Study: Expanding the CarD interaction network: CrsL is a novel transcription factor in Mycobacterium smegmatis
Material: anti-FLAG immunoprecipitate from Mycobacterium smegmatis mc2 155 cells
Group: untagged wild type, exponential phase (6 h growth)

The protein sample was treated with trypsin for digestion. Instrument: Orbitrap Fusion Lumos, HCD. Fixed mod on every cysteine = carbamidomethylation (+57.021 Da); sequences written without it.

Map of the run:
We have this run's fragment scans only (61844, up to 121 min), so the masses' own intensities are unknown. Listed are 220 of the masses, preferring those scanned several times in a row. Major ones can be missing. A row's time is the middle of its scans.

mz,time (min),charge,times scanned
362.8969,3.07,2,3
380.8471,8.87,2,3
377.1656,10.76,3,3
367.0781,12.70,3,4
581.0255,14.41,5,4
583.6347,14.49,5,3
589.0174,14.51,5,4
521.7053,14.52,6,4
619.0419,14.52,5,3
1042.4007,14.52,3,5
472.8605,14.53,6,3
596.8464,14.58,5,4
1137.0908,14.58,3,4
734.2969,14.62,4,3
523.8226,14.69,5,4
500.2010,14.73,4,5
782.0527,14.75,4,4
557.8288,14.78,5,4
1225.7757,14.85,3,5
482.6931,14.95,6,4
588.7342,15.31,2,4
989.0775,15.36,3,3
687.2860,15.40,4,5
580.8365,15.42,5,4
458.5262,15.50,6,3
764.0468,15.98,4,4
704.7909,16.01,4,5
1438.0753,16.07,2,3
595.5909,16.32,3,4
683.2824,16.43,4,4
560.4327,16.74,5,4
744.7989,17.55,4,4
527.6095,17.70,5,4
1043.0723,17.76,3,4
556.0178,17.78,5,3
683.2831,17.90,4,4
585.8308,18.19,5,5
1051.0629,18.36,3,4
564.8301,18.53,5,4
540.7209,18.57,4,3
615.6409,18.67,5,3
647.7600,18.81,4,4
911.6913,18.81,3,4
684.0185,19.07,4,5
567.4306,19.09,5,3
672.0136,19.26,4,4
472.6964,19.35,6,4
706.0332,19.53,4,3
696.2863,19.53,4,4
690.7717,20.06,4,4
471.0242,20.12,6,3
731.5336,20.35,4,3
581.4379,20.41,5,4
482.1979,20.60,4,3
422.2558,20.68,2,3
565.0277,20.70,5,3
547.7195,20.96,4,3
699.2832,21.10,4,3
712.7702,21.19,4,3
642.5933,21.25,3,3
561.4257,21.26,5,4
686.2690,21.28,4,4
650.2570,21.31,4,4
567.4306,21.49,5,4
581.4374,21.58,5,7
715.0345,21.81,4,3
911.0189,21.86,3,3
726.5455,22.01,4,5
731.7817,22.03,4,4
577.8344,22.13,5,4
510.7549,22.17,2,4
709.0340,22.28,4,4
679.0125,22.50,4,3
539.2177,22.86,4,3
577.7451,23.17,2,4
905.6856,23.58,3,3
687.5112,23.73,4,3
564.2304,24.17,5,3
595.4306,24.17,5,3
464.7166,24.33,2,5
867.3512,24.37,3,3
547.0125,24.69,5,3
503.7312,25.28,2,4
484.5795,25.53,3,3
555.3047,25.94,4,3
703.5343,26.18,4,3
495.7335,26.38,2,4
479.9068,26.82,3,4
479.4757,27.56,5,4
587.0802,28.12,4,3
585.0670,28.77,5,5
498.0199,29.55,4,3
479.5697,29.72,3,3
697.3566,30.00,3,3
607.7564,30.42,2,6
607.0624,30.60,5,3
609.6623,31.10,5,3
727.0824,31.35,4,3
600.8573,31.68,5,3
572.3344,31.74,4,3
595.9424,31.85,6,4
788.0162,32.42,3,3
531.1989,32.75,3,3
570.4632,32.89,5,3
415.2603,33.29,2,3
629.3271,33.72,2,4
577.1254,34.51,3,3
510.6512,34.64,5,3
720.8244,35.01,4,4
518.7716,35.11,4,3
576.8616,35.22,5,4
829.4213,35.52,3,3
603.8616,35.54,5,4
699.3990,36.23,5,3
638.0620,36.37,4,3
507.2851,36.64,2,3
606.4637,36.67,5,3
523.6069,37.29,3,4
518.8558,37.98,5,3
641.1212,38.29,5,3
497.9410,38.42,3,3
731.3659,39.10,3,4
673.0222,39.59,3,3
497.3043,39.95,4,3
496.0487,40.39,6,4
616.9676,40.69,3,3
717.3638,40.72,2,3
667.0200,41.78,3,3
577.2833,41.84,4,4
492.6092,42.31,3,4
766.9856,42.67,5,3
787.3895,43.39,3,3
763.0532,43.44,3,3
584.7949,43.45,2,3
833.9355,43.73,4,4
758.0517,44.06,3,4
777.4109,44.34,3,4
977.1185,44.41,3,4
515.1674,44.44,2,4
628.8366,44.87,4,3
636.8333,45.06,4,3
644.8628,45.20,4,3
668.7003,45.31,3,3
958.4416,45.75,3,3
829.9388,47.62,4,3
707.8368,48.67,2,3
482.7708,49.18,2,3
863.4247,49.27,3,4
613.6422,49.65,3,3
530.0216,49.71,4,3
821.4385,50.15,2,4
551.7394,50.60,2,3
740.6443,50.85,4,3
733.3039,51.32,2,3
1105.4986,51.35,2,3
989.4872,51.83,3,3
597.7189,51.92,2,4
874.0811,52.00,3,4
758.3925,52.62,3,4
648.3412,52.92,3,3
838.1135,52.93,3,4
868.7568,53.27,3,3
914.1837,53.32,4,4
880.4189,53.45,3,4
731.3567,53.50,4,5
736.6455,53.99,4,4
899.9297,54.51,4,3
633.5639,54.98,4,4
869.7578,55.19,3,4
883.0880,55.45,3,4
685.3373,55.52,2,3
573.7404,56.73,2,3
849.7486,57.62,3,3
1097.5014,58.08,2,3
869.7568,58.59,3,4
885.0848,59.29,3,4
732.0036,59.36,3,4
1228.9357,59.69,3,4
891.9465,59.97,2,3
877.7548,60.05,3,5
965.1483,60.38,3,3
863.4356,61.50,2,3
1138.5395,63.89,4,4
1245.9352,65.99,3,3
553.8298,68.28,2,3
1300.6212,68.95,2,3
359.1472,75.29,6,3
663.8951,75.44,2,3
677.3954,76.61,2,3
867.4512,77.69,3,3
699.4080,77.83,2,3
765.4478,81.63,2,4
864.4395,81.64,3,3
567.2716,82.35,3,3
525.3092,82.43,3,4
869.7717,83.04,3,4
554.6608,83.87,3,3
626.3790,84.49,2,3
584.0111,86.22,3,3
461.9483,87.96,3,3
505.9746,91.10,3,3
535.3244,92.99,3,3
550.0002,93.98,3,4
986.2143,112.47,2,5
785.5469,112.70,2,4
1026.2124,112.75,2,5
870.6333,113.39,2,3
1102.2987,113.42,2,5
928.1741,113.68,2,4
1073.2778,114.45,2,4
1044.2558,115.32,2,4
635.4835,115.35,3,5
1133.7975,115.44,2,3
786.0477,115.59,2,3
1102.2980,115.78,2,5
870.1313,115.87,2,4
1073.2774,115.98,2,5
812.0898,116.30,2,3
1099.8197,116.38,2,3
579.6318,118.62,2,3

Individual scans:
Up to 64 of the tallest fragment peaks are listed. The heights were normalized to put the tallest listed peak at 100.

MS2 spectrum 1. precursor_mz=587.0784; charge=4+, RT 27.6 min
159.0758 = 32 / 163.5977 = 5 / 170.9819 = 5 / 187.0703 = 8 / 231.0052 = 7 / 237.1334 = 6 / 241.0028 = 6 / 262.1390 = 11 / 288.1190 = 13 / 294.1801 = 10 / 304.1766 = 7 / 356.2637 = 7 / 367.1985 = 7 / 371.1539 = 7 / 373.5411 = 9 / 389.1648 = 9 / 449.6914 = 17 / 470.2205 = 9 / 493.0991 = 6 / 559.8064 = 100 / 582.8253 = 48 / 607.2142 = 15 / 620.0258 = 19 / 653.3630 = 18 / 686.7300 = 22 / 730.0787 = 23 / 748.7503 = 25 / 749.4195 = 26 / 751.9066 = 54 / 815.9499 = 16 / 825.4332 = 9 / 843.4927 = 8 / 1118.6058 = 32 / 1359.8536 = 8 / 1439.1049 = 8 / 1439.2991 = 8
Peak identities: y2 +FK 294.1801 | y10 1118.6058 | y10^2+ 559.8064 | y10^3+ 373.5411 | y14^2+ 751.9066 | y15^2+ +K 815.9499 | y17^3+ +KV 620.0258 | y19^3+ +TV 686.7300 | y21^3+ +GE 748.7503 | b2 +TG 159.0758 | b3 +E 288.1190 | b4 +T 389.1648 | b8 843.4927 | b4-18 371.1539 | b5-18 470.2205 | prec-17^4+ 582.8253 | internal GE 187.0703 | internal FR 304.1766 | internal KVK 356.2637
Suggested sequence: TGETVKVKPTSVPAFRPGAQFK
Confidence: 0.90
Other contenders: -
From: DNA-binding protein HupB (hup, Q9ZHC5)

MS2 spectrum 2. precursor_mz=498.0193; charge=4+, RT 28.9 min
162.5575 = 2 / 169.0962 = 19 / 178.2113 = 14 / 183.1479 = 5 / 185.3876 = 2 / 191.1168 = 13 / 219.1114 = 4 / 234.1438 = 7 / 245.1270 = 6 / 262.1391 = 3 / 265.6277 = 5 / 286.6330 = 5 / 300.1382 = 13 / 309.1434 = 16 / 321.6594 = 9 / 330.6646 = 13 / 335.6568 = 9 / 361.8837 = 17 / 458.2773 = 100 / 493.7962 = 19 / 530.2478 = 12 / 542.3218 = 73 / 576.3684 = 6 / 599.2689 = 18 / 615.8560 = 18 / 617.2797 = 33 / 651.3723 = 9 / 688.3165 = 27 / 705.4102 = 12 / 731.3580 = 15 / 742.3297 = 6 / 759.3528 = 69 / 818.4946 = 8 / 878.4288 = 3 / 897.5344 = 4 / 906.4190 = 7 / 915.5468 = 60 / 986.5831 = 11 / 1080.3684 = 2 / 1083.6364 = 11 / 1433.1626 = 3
Peak identities: y2 +SK 234.1438 | y5 +KTI 576.3684 | y6 +E 705.4102 | y7 +I 818.4946 | y8 +P 915.5468 | y8^2+ 458.2773 | y9 +A 986.5831 | y9^2+ 493.7962 | y10 +P 1083.6364 | y10^2+ 542.3218 | y10^3+ 361.8837 | y11^2+ +F 615.8560 | y12^2+ +A 651.3723 | b4 530.2478 | b4^2+ 265.6277 | b5 +S 617.2797 | b5^2+ 309.1434 | b6 +A 688.3165 | b7 +A 759.3528 | b8 +F 906.4190 | y8-18 897.5344 | b5-18 599.2689 | b5-18^2+ 300.1382 | b6-18^2+ 335.6568 | b7-17 742.3297 | a7 731.3580 | a8 878.4288 | internal PA 169.0962 | internal AF-28 191.1168 | internal AF 219.1114 | internal FP 245.1270
Suggested sequence: CRVNSAAFPAPIEKTISK
Confidence: 0.99
Other contenders: -

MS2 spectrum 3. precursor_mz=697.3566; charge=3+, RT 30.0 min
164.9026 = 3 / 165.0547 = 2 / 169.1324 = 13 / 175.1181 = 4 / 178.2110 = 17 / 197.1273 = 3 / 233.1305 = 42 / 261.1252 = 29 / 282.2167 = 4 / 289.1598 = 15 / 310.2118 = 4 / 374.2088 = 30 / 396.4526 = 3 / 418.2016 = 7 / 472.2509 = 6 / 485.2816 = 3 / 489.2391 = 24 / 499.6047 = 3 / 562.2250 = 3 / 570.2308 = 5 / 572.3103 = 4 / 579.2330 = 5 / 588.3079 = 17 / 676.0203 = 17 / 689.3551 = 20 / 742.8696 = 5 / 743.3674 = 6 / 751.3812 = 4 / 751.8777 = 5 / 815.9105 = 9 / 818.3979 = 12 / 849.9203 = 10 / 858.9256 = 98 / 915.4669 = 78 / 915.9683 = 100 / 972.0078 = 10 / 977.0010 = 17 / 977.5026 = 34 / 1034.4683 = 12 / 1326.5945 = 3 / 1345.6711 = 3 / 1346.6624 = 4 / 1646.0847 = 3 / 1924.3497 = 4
Peak identities: y1 +R 175.1181 | y2 +N 289.1598 | y3 +E 418.2016 | y4 +A 489.2391 | y5 +V 588.3079 | y6 +T 689.3551 | y7 +E 818.3979 | y9 +SE 1034.4683 | y13^2+ 751.3812 | y15^2+ +SQ 858.9256 | y16^2+ +I 915.4669 | y17^2+ +L 972.0078 | b2 +M[+15.9949]L 261.1252 | b3 +I 374.2088 | b8^2+ 472.2509 | b10^2+ +LS 572.3103 | b13^2+ +EET 751.8777 | y15-18^2+ 849.9203 | b2-64 197.1273 | b3-64 310.2118 | b13-18^2+ 742.8696 | b13-17^2+ 743.3674 | a2 233.1305 | prec-64^3+ 676.0203 | internal ISQR 485.2816 | y16^2+ isotope 915.9683
Suggested sequence: M[+15.9949]LISQRPTLSEETVAENR
Confidence: 0.99
Other contenders: -
From: DNA-directed RNA polymerase subunit alpha (rpoA, A0QSL8)

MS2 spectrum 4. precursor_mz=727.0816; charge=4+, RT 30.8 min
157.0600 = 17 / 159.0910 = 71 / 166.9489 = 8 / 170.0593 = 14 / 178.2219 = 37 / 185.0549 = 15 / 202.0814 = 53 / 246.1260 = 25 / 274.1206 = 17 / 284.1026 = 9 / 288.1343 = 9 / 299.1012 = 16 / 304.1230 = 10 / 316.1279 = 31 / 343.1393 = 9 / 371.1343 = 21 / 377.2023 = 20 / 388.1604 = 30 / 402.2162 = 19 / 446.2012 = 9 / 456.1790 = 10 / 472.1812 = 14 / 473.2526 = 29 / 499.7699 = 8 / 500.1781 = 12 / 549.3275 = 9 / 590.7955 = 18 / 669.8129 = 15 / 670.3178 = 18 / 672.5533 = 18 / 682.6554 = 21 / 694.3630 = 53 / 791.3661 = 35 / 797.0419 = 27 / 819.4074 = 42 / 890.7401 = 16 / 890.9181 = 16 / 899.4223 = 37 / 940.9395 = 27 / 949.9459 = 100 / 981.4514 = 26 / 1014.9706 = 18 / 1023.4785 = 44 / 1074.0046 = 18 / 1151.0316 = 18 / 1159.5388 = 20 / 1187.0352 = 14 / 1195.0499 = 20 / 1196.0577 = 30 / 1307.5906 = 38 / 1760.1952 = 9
Peak identities: y3 +TEK 377.2023 | y11^2+ 669.8129 | y14^2+ +SVL 819.4074 | y15^2+ +C 899.4223 | y16^2+ +T 949.9459 | y17^2+ +F 1023.4785 | y17^3+ 682.6554 | y18^2+ +T 1074.0046 | y20^2+ +GN 1159.5388 | y21^2+ +A 1195.0499 | y21^3+ 797.0419 | b2 +SN 202.0814 | b3 +W 388.1604 | y16-18^2+ 940.9395 | y17-17^2+ 1014.9706 | y20-17^2+ 1151.0316 | b2-17 185.0549 | b3-17 371.1343 | b4-17 500.1781 | internal WE-28 288.1343 | internal WE 316.1279 | W immonium 159.0910 | y11^2+ isotope 670.3178
Suggested sequence: SNWEAGNTFTCSVLHEGLHNHHTEK
Confidence: 0.90
Other contenders: -

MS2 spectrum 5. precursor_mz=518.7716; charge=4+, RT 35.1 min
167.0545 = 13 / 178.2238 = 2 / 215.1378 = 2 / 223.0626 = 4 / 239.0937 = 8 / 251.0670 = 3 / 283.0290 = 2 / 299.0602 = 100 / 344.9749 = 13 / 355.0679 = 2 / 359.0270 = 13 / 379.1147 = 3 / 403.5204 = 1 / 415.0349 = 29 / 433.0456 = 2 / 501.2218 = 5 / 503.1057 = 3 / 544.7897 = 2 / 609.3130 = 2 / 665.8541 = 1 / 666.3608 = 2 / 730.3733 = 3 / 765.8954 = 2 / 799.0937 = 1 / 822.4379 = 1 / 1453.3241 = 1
Peak identities: y10^2+ 544.7897 | y11^2+ +E 609.3130 | y12^2+ +L 665.8541 | y13^2+ +E 730.3733 | y14^2+ +A 765.8954 | y15^2+ +L 822.4379 | a2 215.1378 | y12^2+ isotope 666.3608
Suggested sequence: LEADLAELEAEGAKSDVRR
Confidence: 0.90
Other contenders: -
From: DNA-directed RNA polymerase subunit beta' (rpoC, A0QS66)

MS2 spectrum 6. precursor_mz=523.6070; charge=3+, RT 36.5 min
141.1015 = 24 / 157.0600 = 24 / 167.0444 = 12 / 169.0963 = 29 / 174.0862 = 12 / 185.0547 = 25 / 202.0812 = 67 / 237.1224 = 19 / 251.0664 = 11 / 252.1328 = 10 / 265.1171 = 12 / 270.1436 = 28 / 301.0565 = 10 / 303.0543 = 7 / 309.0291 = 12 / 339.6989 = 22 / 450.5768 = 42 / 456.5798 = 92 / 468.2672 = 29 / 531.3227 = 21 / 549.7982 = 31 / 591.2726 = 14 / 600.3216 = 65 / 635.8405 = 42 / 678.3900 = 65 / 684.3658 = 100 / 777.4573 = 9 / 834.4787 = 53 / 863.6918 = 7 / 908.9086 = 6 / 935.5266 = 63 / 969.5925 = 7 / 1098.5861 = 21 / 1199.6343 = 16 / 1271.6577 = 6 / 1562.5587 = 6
Peak identities: y4 531.3227 | y5 +F 678.3900 | y5^2+ 339.6989 | y6 +V 777.4573 | y7 +G 834.4787 | y8 +T 935.5266 | y8^2+ 468.2672 | y9 +Y 1098.5861 | y9^2+ 549.7982 | y10 +T 1199.6343 | y10^2+ 600.3216 | y11^2+ +A 635.8405 | y12^2+ +P 684.3658 | y12^3+ 456.5798 | b2 +SN 202.0812 | b2-17 185.0547 | a2 174.0862 | internal PA-28 141.1015 | internal PA 169.0963 | internal TY-28 237.1224 | internal PAT-18 252.1328 | internal TY 265.1171 | internal PAT 270.1436 | internal PATYTG 591.2726
Suggested sequence: SNPATYTGVFDKIR
Confidence: 0.99
Other contenders: -
From: UvrABC system protein A (uvrA, A0QYW4)

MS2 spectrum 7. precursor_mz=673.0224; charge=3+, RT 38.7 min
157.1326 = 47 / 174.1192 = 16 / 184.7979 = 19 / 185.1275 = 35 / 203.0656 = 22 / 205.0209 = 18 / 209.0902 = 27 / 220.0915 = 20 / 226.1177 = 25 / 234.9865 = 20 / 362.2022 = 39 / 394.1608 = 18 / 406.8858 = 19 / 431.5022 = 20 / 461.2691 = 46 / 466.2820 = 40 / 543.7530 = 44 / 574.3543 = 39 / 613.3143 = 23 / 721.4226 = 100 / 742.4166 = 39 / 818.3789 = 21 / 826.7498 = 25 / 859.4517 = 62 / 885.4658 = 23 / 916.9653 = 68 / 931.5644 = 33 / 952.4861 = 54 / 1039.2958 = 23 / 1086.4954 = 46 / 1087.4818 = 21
Peak identities: y3 +SQK 362.2022 | y4 +V 461.2691 | y5 +I 574.3543 | y6 +F 721.4226 | y8 +PL 931.5644 | y8^2+ 466.2820 | y14^2+ 742.4166 | y16^2+ +SM[+15.9949] 859.4517 | y17^2+ +D 916.9653 | y18^2+ +A 952.4861 | b2 +IA 185.1275 | b8 818.3789 | b11 +PGN 1086.4954 | b11^2+ 543.7530 | a2 157.1326 | internal DS 203.0656 | internal APG 226.1177
Suggested sequence: IADSM[+15.9949]GRAPGNPLFIVSQK
Confidence: 0.99
Other contenders: -
From: Fatty acid synthase (MSMEI_4637, I7GCU8)

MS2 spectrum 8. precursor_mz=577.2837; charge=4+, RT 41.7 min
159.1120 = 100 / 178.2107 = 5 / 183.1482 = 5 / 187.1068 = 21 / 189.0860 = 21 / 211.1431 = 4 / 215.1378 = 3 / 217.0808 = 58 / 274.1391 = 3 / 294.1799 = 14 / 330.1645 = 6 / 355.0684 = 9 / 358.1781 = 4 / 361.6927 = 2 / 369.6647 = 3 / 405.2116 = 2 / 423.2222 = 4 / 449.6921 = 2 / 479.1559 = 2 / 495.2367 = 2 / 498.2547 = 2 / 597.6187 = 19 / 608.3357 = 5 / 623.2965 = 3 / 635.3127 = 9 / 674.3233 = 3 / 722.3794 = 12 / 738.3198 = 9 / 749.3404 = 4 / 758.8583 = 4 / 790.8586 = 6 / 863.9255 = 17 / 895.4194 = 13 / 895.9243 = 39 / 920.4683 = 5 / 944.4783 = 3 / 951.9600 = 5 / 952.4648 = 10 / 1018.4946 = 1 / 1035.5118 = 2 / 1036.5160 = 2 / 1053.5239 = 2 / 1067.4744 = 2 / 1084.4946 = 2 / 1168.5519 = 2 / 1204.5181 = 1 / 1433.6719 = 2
Peak identities: y2 +FK 294.1799 | y3 +E 423.2222 | y5 +GK 608.3357 | y6 +N 722.3794 | y6^2+ 361.6927 | y8 +W[+31.9898]L 1053.5239 | y9 +D 1168.5519 | y11 +HQ 1433.6719 | y12^2+ +M[+15.9949] 790.8586 | y14^2+ +PI 895.9243 | y14^3+ 597.6187 | y15^2+ +L 952.4648 | y15^3+ 635.3127 | b2 +SV 187.1068 | b3 +S 274.1391 | y3-18 405.2116 | y8-18 1035.5118 | y12-64^2+ 758.8583 | y14-64^2+ 863.9255 | y15-64^2+ 920.4683 | b5-18 498.2547 | a2 159.1120 | internal LP-28 183.1482 | internal SE-28 189.0860 | internal LP 211.1431 | internal SE 217.0808 | internal SEL 330.1645 | internal PIM[+15.9949] 358.1781 | internal PIM[+15.9949]H 495.2367 | internal PIM[+15.9949]HQ 623.2965 | internal PIM[+15.9949]HQD 738.3198 | y8-18 isotope 1036.5160
Suggested sequence: SVSELPIM[+15.9949]HQDW[+31.9898]LNGKEFK
Confidence: 0.85
Other contenders: -

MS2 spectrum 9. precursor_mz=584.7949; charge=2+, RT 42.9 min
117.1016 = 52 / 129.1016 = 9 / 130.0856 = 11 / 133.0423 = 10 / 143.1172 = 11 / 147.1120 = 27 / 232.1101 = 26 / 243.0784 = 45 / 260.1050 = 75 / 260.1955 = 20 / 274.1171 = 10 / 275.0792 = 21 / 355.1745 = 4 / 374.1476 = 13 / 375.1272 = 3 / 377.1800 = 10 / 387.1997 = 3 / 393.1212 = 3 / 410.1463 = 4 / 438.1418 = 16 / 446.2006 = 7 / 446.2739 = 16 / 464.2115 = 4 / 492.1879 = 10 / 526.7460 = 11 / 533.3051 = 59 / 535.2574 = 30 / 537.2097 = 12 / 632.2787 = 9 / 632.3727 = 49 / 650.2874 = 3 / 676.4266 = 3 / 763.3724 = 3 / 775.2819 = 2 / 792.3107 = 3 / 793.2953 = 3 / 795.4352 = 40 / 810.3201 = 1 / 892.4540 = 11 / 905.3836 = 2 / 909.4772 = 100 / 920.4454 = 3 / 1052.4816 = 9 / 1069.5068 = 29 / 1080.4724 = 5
Peak identities: y1 +K 147.1120 | y2 +I 260.1955 | y3 +W 446.2739 | y4 +S 533.3051 | y5 +V 632.3727 | y6 +Y 795.4352 | y7 +N 909.4772 | y8 +C 1069.5068 | y8^2+ 535.2574 | b2 +VC 260.1050 | b3 +N 374.1476 | b4 +Y 537.2097 | y1-18 129.1016 | y1-17 130.0856 | y7-17 892.4540 | y8-17 1052.4816 | y8-17^2+ 526.7460 | a2 232.1101 | internal SW 274.1171 | internal CN 275.0792 | internal NYV 377.1800 | internal SWI 387.1997 | internal CNY 438.1418 | internal NYVS 464.2115 | C(cam) immonium 133.0423
Suggested sequence: VCNYVSWIK
Confidence: 0.99
Other contenders: -
From: Serine protease 1 (PRSS1, P00760, Bos taurus), a common contaminant

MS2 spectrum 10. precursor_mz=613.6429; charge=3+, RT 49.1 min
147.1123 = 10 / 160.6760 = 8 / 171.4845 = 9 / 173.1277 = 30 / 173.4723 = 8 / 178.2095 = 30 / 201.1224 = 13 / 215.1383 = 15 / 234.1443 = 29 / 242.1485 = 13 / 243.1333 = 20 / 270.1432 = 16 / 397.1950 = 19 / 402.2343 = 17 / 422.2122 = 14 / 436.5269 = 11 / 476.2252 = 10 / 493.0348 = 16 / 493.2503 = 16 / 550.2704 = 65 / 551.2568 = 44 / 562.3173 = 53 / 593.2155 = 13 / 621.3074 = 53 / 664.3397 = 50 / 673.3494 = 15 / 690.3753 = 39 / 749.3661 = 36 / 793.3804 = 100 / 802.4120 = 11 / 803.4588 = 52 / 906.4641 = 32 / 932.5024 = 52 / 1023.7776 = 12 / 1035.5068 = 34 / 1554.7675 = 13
Peak identities: y5 493.2503 | y6 +G 550.2704 | y7 +A 621.3074 | y9 +GA 749.3661 | b2 +SI 201.1224 | y5-17 476.2252 | b3-18 270.1432 | a2 173.1277
Suggested sequence: SISISVAGGGGGFGAAGGFGGR
Confidence: 0.60
Other contenders: -
From: Keratin, type II cytoskeletal 2 epidermal (KRT2, P35908, Homo sapiens) (or a close relative), a common contaminant, if the peptide is right

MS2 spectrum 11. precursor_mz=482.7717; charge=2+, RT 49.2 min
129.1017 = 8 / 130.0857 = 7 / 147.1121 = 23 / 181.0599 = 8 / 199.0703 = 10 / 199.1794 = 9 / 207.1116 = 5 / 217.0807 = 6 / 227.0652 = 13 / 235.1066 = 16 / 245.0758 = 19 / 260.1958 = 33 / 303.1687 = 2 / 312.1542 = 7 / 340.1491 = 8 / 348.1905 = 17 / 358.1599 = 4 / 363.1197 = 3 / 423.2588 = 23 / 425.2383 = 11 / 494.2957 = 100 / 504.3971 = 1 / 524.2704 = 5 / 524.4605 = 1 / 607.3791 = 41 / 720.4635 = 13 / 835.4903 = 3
Peak identities: y1 +K 147.1121 | y2 +L 260.1958 | y3 +Y 423.2588 | y4 +A 494.2957 | y5 +I 607.3791 | y6 +L 720.4635 | y7 +D 835.4903 | b2 +ED 245.0758 | b3 +L 358.1599 | y1-18 129.1017 | y1-17 130.0857 | b2-18 227.0652 | b3-18 340.1491 | b5-18 524.2704 | a2 217.0807 | internal AY-28 207.1116 | internal AY 235.1066 | internal IAY 348.1905
Suggested sequence: EDLIAYLK
Confidence: 0.99
Other contenders: -
From: Cytochrome c (CYCS, P62894, Bos taurus), a common contaminant

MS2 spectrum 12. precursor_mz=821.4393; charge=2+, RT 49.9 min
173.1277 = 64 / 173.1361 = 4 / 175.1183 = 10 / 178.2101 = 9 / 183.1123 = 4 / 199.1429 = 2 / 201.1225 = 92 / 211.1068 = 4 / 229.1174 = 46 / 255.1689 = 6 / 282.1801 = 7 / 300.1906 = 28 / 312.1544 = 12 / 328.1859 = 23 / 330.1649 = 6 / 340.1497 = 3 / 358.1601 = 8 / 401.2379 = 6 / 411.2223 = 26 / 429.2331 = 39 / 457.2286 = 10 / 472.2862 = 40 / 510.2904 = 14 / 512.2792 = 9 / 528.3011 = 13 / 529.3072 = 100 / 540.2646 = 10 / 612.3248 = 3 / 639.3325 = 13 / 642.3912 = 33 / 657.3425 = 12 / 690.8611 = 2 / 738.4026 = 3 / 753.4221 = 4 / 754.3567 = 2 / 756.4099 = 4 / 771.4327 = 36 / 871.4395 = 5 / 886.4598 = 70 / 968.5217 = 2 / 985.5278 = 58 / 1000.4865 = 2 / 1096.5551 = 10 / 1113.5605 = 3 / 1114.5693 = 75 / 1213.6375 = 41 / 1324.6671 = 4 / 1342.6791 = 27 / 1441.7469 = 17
Peak identities: y1 +R 175.1183 | y4 +PSL 472.2862 | y5 +G 529.3072 | y6 +I 642.3912 | y7 +E 771.4327 | y8 +D 886.4598 | y9 +V 985.5278 | y10 +E 1114.5693 | y11 +V 1213.6375 | y12 +E 1342.6791 | y13 +V 1441.7469 | b2 +TV 201.1225 | b3 +V 300.1906 | b4 +E 429.2331 | b5 +V 528.3011 | b6 +E 657.3425 | b7 +V 756.4099 | b8 +D 871.4395 | b9 +E 1000.4865 | b10 +I 1113.5605 | y5-17 512.2792 | y7-18 753.4221 | y10-18 1096.5551 | y12-18 1324.6671 | b2-18 183.1123 | b3-18 282.1801 | b4-18 411.2223 | b5-18 510.2904 | b6-18 639.3325 | b7-18 738.4026 | a2 173.1277 | a4 401.2379 | internal VV 199.1429 | internal VE-18 211.1068 | internal VE 229.1174 | internal VVE 328.1859 | internal EVE-18 340.1497 | internal EVE 358.1601 | internal VEVE 457.2286
Suggested sequence: TVVEVEVDEIGPSLR
Confidence: 0.99
Other contenders: -
From: Single-stranded DNA-binding protein (ssb, Q9AFI5)

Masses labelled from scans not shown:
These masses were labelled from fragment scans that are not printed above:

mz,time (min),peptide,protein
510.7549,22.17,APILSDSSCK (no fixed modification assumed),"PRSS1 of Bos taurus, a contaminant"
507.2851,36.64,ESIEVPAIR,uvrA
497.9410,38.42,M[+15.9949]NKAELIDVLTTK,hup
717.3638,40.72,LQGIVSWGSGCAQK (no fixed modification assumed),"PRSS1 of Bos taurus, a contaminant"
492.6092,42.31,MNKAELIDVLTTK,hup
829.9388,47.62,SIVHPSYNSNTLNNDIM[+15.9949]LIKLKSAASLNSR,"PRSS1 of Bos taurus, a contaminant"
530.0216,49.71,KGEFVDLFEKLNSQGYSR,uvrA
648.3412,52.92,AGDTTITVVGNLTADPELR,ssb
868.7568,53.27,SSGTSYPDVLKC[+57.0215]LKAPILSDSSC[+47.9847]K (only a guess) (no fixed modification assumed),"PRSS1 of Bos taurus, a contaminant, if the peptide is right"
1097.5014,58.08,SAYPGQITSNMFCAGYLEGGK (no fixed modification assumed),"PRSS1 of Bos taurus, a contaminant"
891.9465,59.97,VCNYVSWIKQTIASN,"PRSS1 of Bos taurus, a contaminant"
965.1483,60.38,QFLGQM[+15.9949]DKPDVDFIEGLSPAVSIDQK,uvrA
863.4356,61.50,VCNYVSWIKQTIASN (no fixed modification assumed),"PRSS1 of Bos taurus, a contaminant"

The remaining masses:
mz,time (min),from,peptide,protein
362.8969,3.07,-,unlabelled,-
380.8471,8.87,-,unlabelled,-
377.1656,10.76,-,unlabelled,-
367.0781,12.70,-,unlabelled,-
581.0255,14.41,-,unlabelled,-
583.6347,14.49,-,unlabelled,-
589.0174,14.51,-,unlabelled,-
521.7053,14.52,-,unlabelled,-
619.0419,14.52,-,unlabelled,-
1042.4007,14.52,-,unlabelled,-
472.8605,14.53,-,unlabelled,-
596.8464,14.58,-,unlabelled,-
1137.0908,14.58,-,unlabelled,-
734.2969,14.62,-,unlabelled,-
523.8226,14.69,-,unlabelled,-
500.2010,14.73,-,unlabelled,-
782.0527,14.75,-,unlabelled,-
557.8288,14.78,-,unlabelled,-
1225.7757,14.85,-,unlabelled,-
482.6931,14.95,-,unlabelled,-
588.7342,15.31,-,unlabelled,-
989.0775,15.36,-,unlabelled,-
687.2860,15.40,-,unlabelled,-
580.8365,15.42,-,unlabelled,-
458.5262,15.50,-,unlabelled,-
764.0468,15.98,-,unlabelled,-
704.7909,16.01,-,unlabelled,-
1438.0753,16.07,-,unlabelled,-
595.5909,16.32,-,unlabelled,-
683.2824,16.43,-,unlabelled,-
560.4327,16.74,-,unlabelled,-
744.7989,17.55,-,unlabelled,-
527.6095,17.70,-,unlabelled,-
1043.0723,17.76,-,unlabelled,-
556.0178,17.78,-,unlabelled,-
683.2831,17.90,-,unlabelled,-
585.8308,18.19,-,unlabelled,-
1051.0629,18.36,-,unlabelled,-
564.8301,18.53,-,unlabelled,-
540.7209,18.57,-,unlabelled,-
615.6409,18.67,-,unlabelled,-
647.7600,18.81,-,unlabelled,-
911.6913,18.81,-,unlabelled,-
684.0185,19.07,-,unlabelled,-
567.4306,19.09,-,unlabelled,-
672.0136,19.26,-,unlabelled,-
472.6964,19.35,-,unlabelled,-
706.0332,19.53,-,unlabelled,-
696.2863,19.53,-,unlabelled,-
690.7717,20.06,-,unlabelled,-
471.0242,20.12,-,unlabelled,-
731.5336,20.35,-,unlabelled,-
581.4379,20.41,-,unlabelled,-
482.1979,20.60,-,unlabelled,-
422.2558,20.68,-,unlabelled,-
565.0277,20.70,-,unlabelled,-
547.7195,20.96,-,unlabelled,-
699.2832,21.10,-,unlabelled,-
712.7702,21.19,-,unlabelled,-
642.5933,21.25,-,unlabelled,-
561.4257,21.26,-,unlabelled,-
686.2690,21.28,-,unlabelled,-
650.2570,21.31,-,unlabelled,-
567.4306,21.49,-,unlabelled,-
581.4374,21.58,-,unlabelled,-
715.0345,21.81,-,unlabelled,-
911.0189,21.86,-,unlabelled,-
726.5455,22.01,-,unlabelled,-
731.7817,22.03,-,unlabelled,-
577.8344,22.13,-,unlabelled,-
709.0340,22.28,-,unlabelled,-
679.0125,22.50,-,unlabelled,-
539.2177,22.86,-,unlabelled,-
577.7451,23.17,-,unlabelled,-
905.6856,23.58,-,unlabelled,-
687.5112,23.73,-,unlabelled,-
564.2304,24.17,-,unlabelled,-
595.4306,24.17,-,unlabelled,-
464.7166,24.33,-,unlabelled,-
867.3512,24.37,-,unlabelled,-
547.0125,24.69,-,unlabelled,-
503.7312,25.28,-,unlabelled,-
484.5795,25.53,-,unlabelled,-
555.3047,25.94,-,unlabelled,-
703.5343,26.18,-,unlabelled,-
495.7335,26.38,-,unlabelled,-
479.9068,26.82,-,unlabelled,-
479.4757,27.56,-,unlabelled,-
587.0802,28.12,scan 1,TGETVKVKPTSVPAFRPGAQFK,hup
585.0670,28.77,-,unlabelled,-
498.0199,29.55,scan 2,CRVNSAAFPAPIEKTISK,-
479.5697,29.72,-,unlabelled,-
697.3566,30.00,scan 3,M[+15.9949]LISQRPTLSEETVAENR,rpoA
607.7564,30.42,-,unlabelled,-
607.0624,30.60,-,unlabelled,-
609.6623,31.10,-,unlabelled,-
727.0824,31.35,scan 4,SNWEAGNTFTCSVLHEGLHNHHTEK,-
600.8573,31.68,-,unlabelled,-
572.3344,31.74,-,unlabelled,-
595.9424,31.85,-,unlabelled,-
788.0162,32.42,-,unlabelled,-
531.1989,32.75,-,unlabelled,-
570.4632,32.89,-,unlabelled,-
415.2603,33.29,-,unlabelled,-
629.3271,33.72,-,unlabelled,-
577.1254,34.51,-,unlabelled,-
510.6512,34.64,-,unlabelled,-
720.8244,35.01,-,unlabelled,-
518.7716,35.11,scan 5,LEADLAELEAEGAKSDVRR,rpoC
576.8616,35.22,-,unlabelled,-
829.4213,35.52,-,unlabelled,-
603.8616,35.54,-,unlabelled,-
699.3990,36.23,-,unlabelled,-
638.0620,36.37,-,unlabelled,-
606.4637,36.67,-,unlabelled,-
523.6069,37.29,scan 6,SNPATYTGVFDKIR,uvrA
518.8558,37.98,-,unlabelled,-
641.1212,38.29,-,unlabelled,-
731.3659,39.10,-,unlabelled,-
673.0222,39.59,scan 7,IADSM[+15.9949]GRAPGNPLFIVSQK,Fatty acid synthase (I7GCU8)
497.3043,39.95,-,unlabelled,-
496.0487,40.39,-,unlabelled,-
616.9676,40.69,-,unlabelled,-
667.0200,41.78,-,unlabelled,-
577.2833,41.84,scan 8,SVSELPIM[+15.9949]HQDW[+31.9898]LNGKEFK,-
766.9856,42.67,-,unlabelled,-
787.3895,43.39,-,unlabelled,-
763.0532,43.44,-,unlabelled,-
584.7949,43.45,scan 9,VCNYVSWIK,"PRSS1 of Bos taurus, a contaminant"
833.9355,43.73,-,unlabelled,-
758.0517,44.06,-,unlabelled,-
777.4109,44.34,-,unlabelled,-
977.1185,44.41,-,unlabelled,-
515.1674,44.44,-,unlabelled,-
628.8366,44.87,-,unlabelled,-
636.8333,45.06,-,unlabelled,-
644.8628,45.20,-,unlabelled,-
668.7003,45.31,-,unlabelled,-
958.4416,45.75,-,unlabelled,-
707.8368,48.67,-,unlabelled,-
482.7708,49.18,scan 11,EDLIAYLK,"CYCS of Bos taurus, a contaminant"
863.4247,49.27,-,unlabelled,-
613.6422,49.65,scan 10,SISISVAGGGGGFGAAGGFGGR (uncertain),"KRT2 of Homo sapiens (or a close relative), a contaminant, if the peptide is right"
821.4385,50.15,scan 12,TVVEVEVDEIGPSLR,ssb
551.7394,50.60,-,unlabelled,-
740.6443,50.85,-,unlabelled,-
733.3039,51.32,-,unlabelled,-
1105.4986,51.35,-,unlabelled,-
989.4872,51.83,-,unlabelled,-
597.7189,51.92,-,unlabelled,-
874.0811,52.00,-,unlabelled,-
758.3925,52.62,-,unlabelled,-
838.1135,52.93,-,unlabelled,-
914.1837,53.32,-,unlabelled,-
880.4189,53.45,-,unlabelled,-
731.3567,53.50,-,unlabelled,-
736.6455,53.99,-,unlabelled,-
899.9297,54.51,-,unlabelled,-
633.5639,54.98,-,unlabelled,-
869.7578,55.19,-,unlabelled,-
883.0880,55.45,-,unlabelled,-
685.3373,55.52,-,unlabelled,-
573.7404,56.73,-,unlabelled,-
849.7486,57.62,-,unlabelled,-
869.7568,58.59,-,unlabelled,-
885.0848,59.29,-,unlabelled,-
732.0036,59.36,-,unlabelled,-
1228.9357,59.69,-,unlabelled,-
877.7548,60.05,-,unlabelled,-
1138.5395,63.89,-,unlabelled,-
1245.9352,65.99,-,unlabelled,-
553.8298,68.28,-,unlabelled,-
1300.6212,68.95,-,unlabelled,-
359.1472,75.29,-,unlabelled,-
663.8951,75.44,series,"probably a PEG-type polymer or detergent, in a series 44.026 Da apart in neutral mass",-
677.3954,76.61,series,"probably a PEG-type polymer or detergent, in a series 44.026 Da apart in neutral mass",-
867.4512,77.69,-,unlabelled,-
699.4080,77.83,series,"probably a PEG-type polymer or detergent, in a series 44.026 Da apart in neutral mass",-
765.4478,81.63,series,"probably a PEG-type polymer or detergent, in a series 44.026 Da apart in neutral mass",-
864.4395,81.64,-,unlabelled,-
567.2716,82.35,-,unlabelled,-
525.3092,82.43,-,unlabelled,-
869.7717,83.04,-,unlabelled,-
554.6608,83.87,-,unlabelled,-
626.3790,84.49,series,"probably a PEG-type polymer or detergent, in a series 44.026 Da apart in neutral mass",-
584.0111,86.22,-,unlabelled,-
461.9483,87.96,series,"probably a PEG-type polymer or detergent, in a series 44.026 Da apart in neutral mass",-
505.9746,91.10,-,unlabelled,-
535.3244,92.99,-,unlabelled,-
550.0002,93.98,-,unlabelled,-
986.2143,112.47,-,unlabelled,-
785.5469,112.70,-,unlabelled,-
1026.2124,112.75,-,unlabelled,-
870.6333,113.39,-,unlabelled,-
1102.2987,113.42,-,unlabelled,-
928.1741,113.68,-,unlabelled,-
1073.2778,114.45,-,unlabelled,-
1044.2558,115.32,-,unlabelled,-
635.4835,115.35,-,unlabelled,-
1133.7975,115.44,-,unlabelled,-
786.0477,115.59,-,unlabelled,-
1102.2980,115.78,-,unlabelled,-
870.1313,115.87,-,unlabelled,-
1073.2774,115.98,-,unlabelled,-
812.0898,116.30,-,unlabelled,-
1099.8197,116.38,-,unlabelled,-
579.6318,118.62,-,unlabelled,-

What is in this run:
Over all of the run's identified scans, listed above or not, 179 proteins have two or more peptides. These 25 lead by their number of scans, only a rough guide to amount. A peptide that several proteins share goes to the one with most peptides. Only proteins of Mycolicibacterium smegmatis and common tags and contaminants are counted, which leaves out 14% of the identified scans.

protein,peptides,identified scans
"Serine protease 1 (PRSS1, P00760, Bos taurus), a common contaminant",45,210
"UvrABC system protein A (uvrA, A0QYW4)",95,152
"Fatty acid synthase (MSMEI_4637, I7GCU8)",118,146
"DNA topoisomerase 1 (topA, A0R5D9)",70,95
"DNA-directed RNA polymerase subunit beta' (rpoC, A0QS66)",53,68
"DNA-directed RNA polymerase subunit beta (rpoB, P60281)",46,55
"Keratin, type II cytoskeletal 1 (KRT1, P04264, Homo sapiens), a common contaminant",40,50
"Glycerol-3-phosphate dehydrogenase (MSMEG_6761, A0R730)",38,50
"Keratin, type I cytoskeletal 10 (KRT10, P13645, Homo sapiens), a common contaminant",28,37
"ATP-dependent DNA helicase UvrD2 (MSMEG_1952, A0QTT0)",29,32
"Geranylgeranyl reductase (MSMEI_0998, I7G7T9)",23,32
"Single-stranded DNA-binding protein (ssb, Q9AFI5)",16,28
"Keratin, type I cytoskeletal 9 (KRT9, P35527, Homo sapiens), a common contaminant",20,25
"DNA-binding protein HupB (hup, Q9ZHC5)",12,25
"Keratin, type II cytoskeletal 2 epidermal (KRT2, P35908, Homo sapiens), a common contaminant",20,24
"DNA-directed RNA polymerase subunit alpha (rpoA, A0QSL8)",17,23
"35 kDa protein (MSMEG_2695, A0QVU2)",12,17
"Albumin (ALB, P02769, Bos taurus), a common contaminant",15,16
"Glycerol kinase (glpK, I7FVN6)",13,16
"Keratin, type II cytoskeletal 6A (KRT6A, P02538, Homo sapiens), a common contaminant",14,15
"Small ribosomal subunit protein uS3 (rpsC, A0QSD7)",12,14
"Pre-mycofactocin synthase (mftD, A0QSB9)",10,13
"Keratin, type I cytoskeletal 16 (KRT16, P08779, Homo sapiens), a common contaminant",10,13
"FAD dependent oxidoreductase (MSMEI_6299, I7FN36)",12,12
"Monooxygenase (MSMEG_1030, A0QR91)",11,12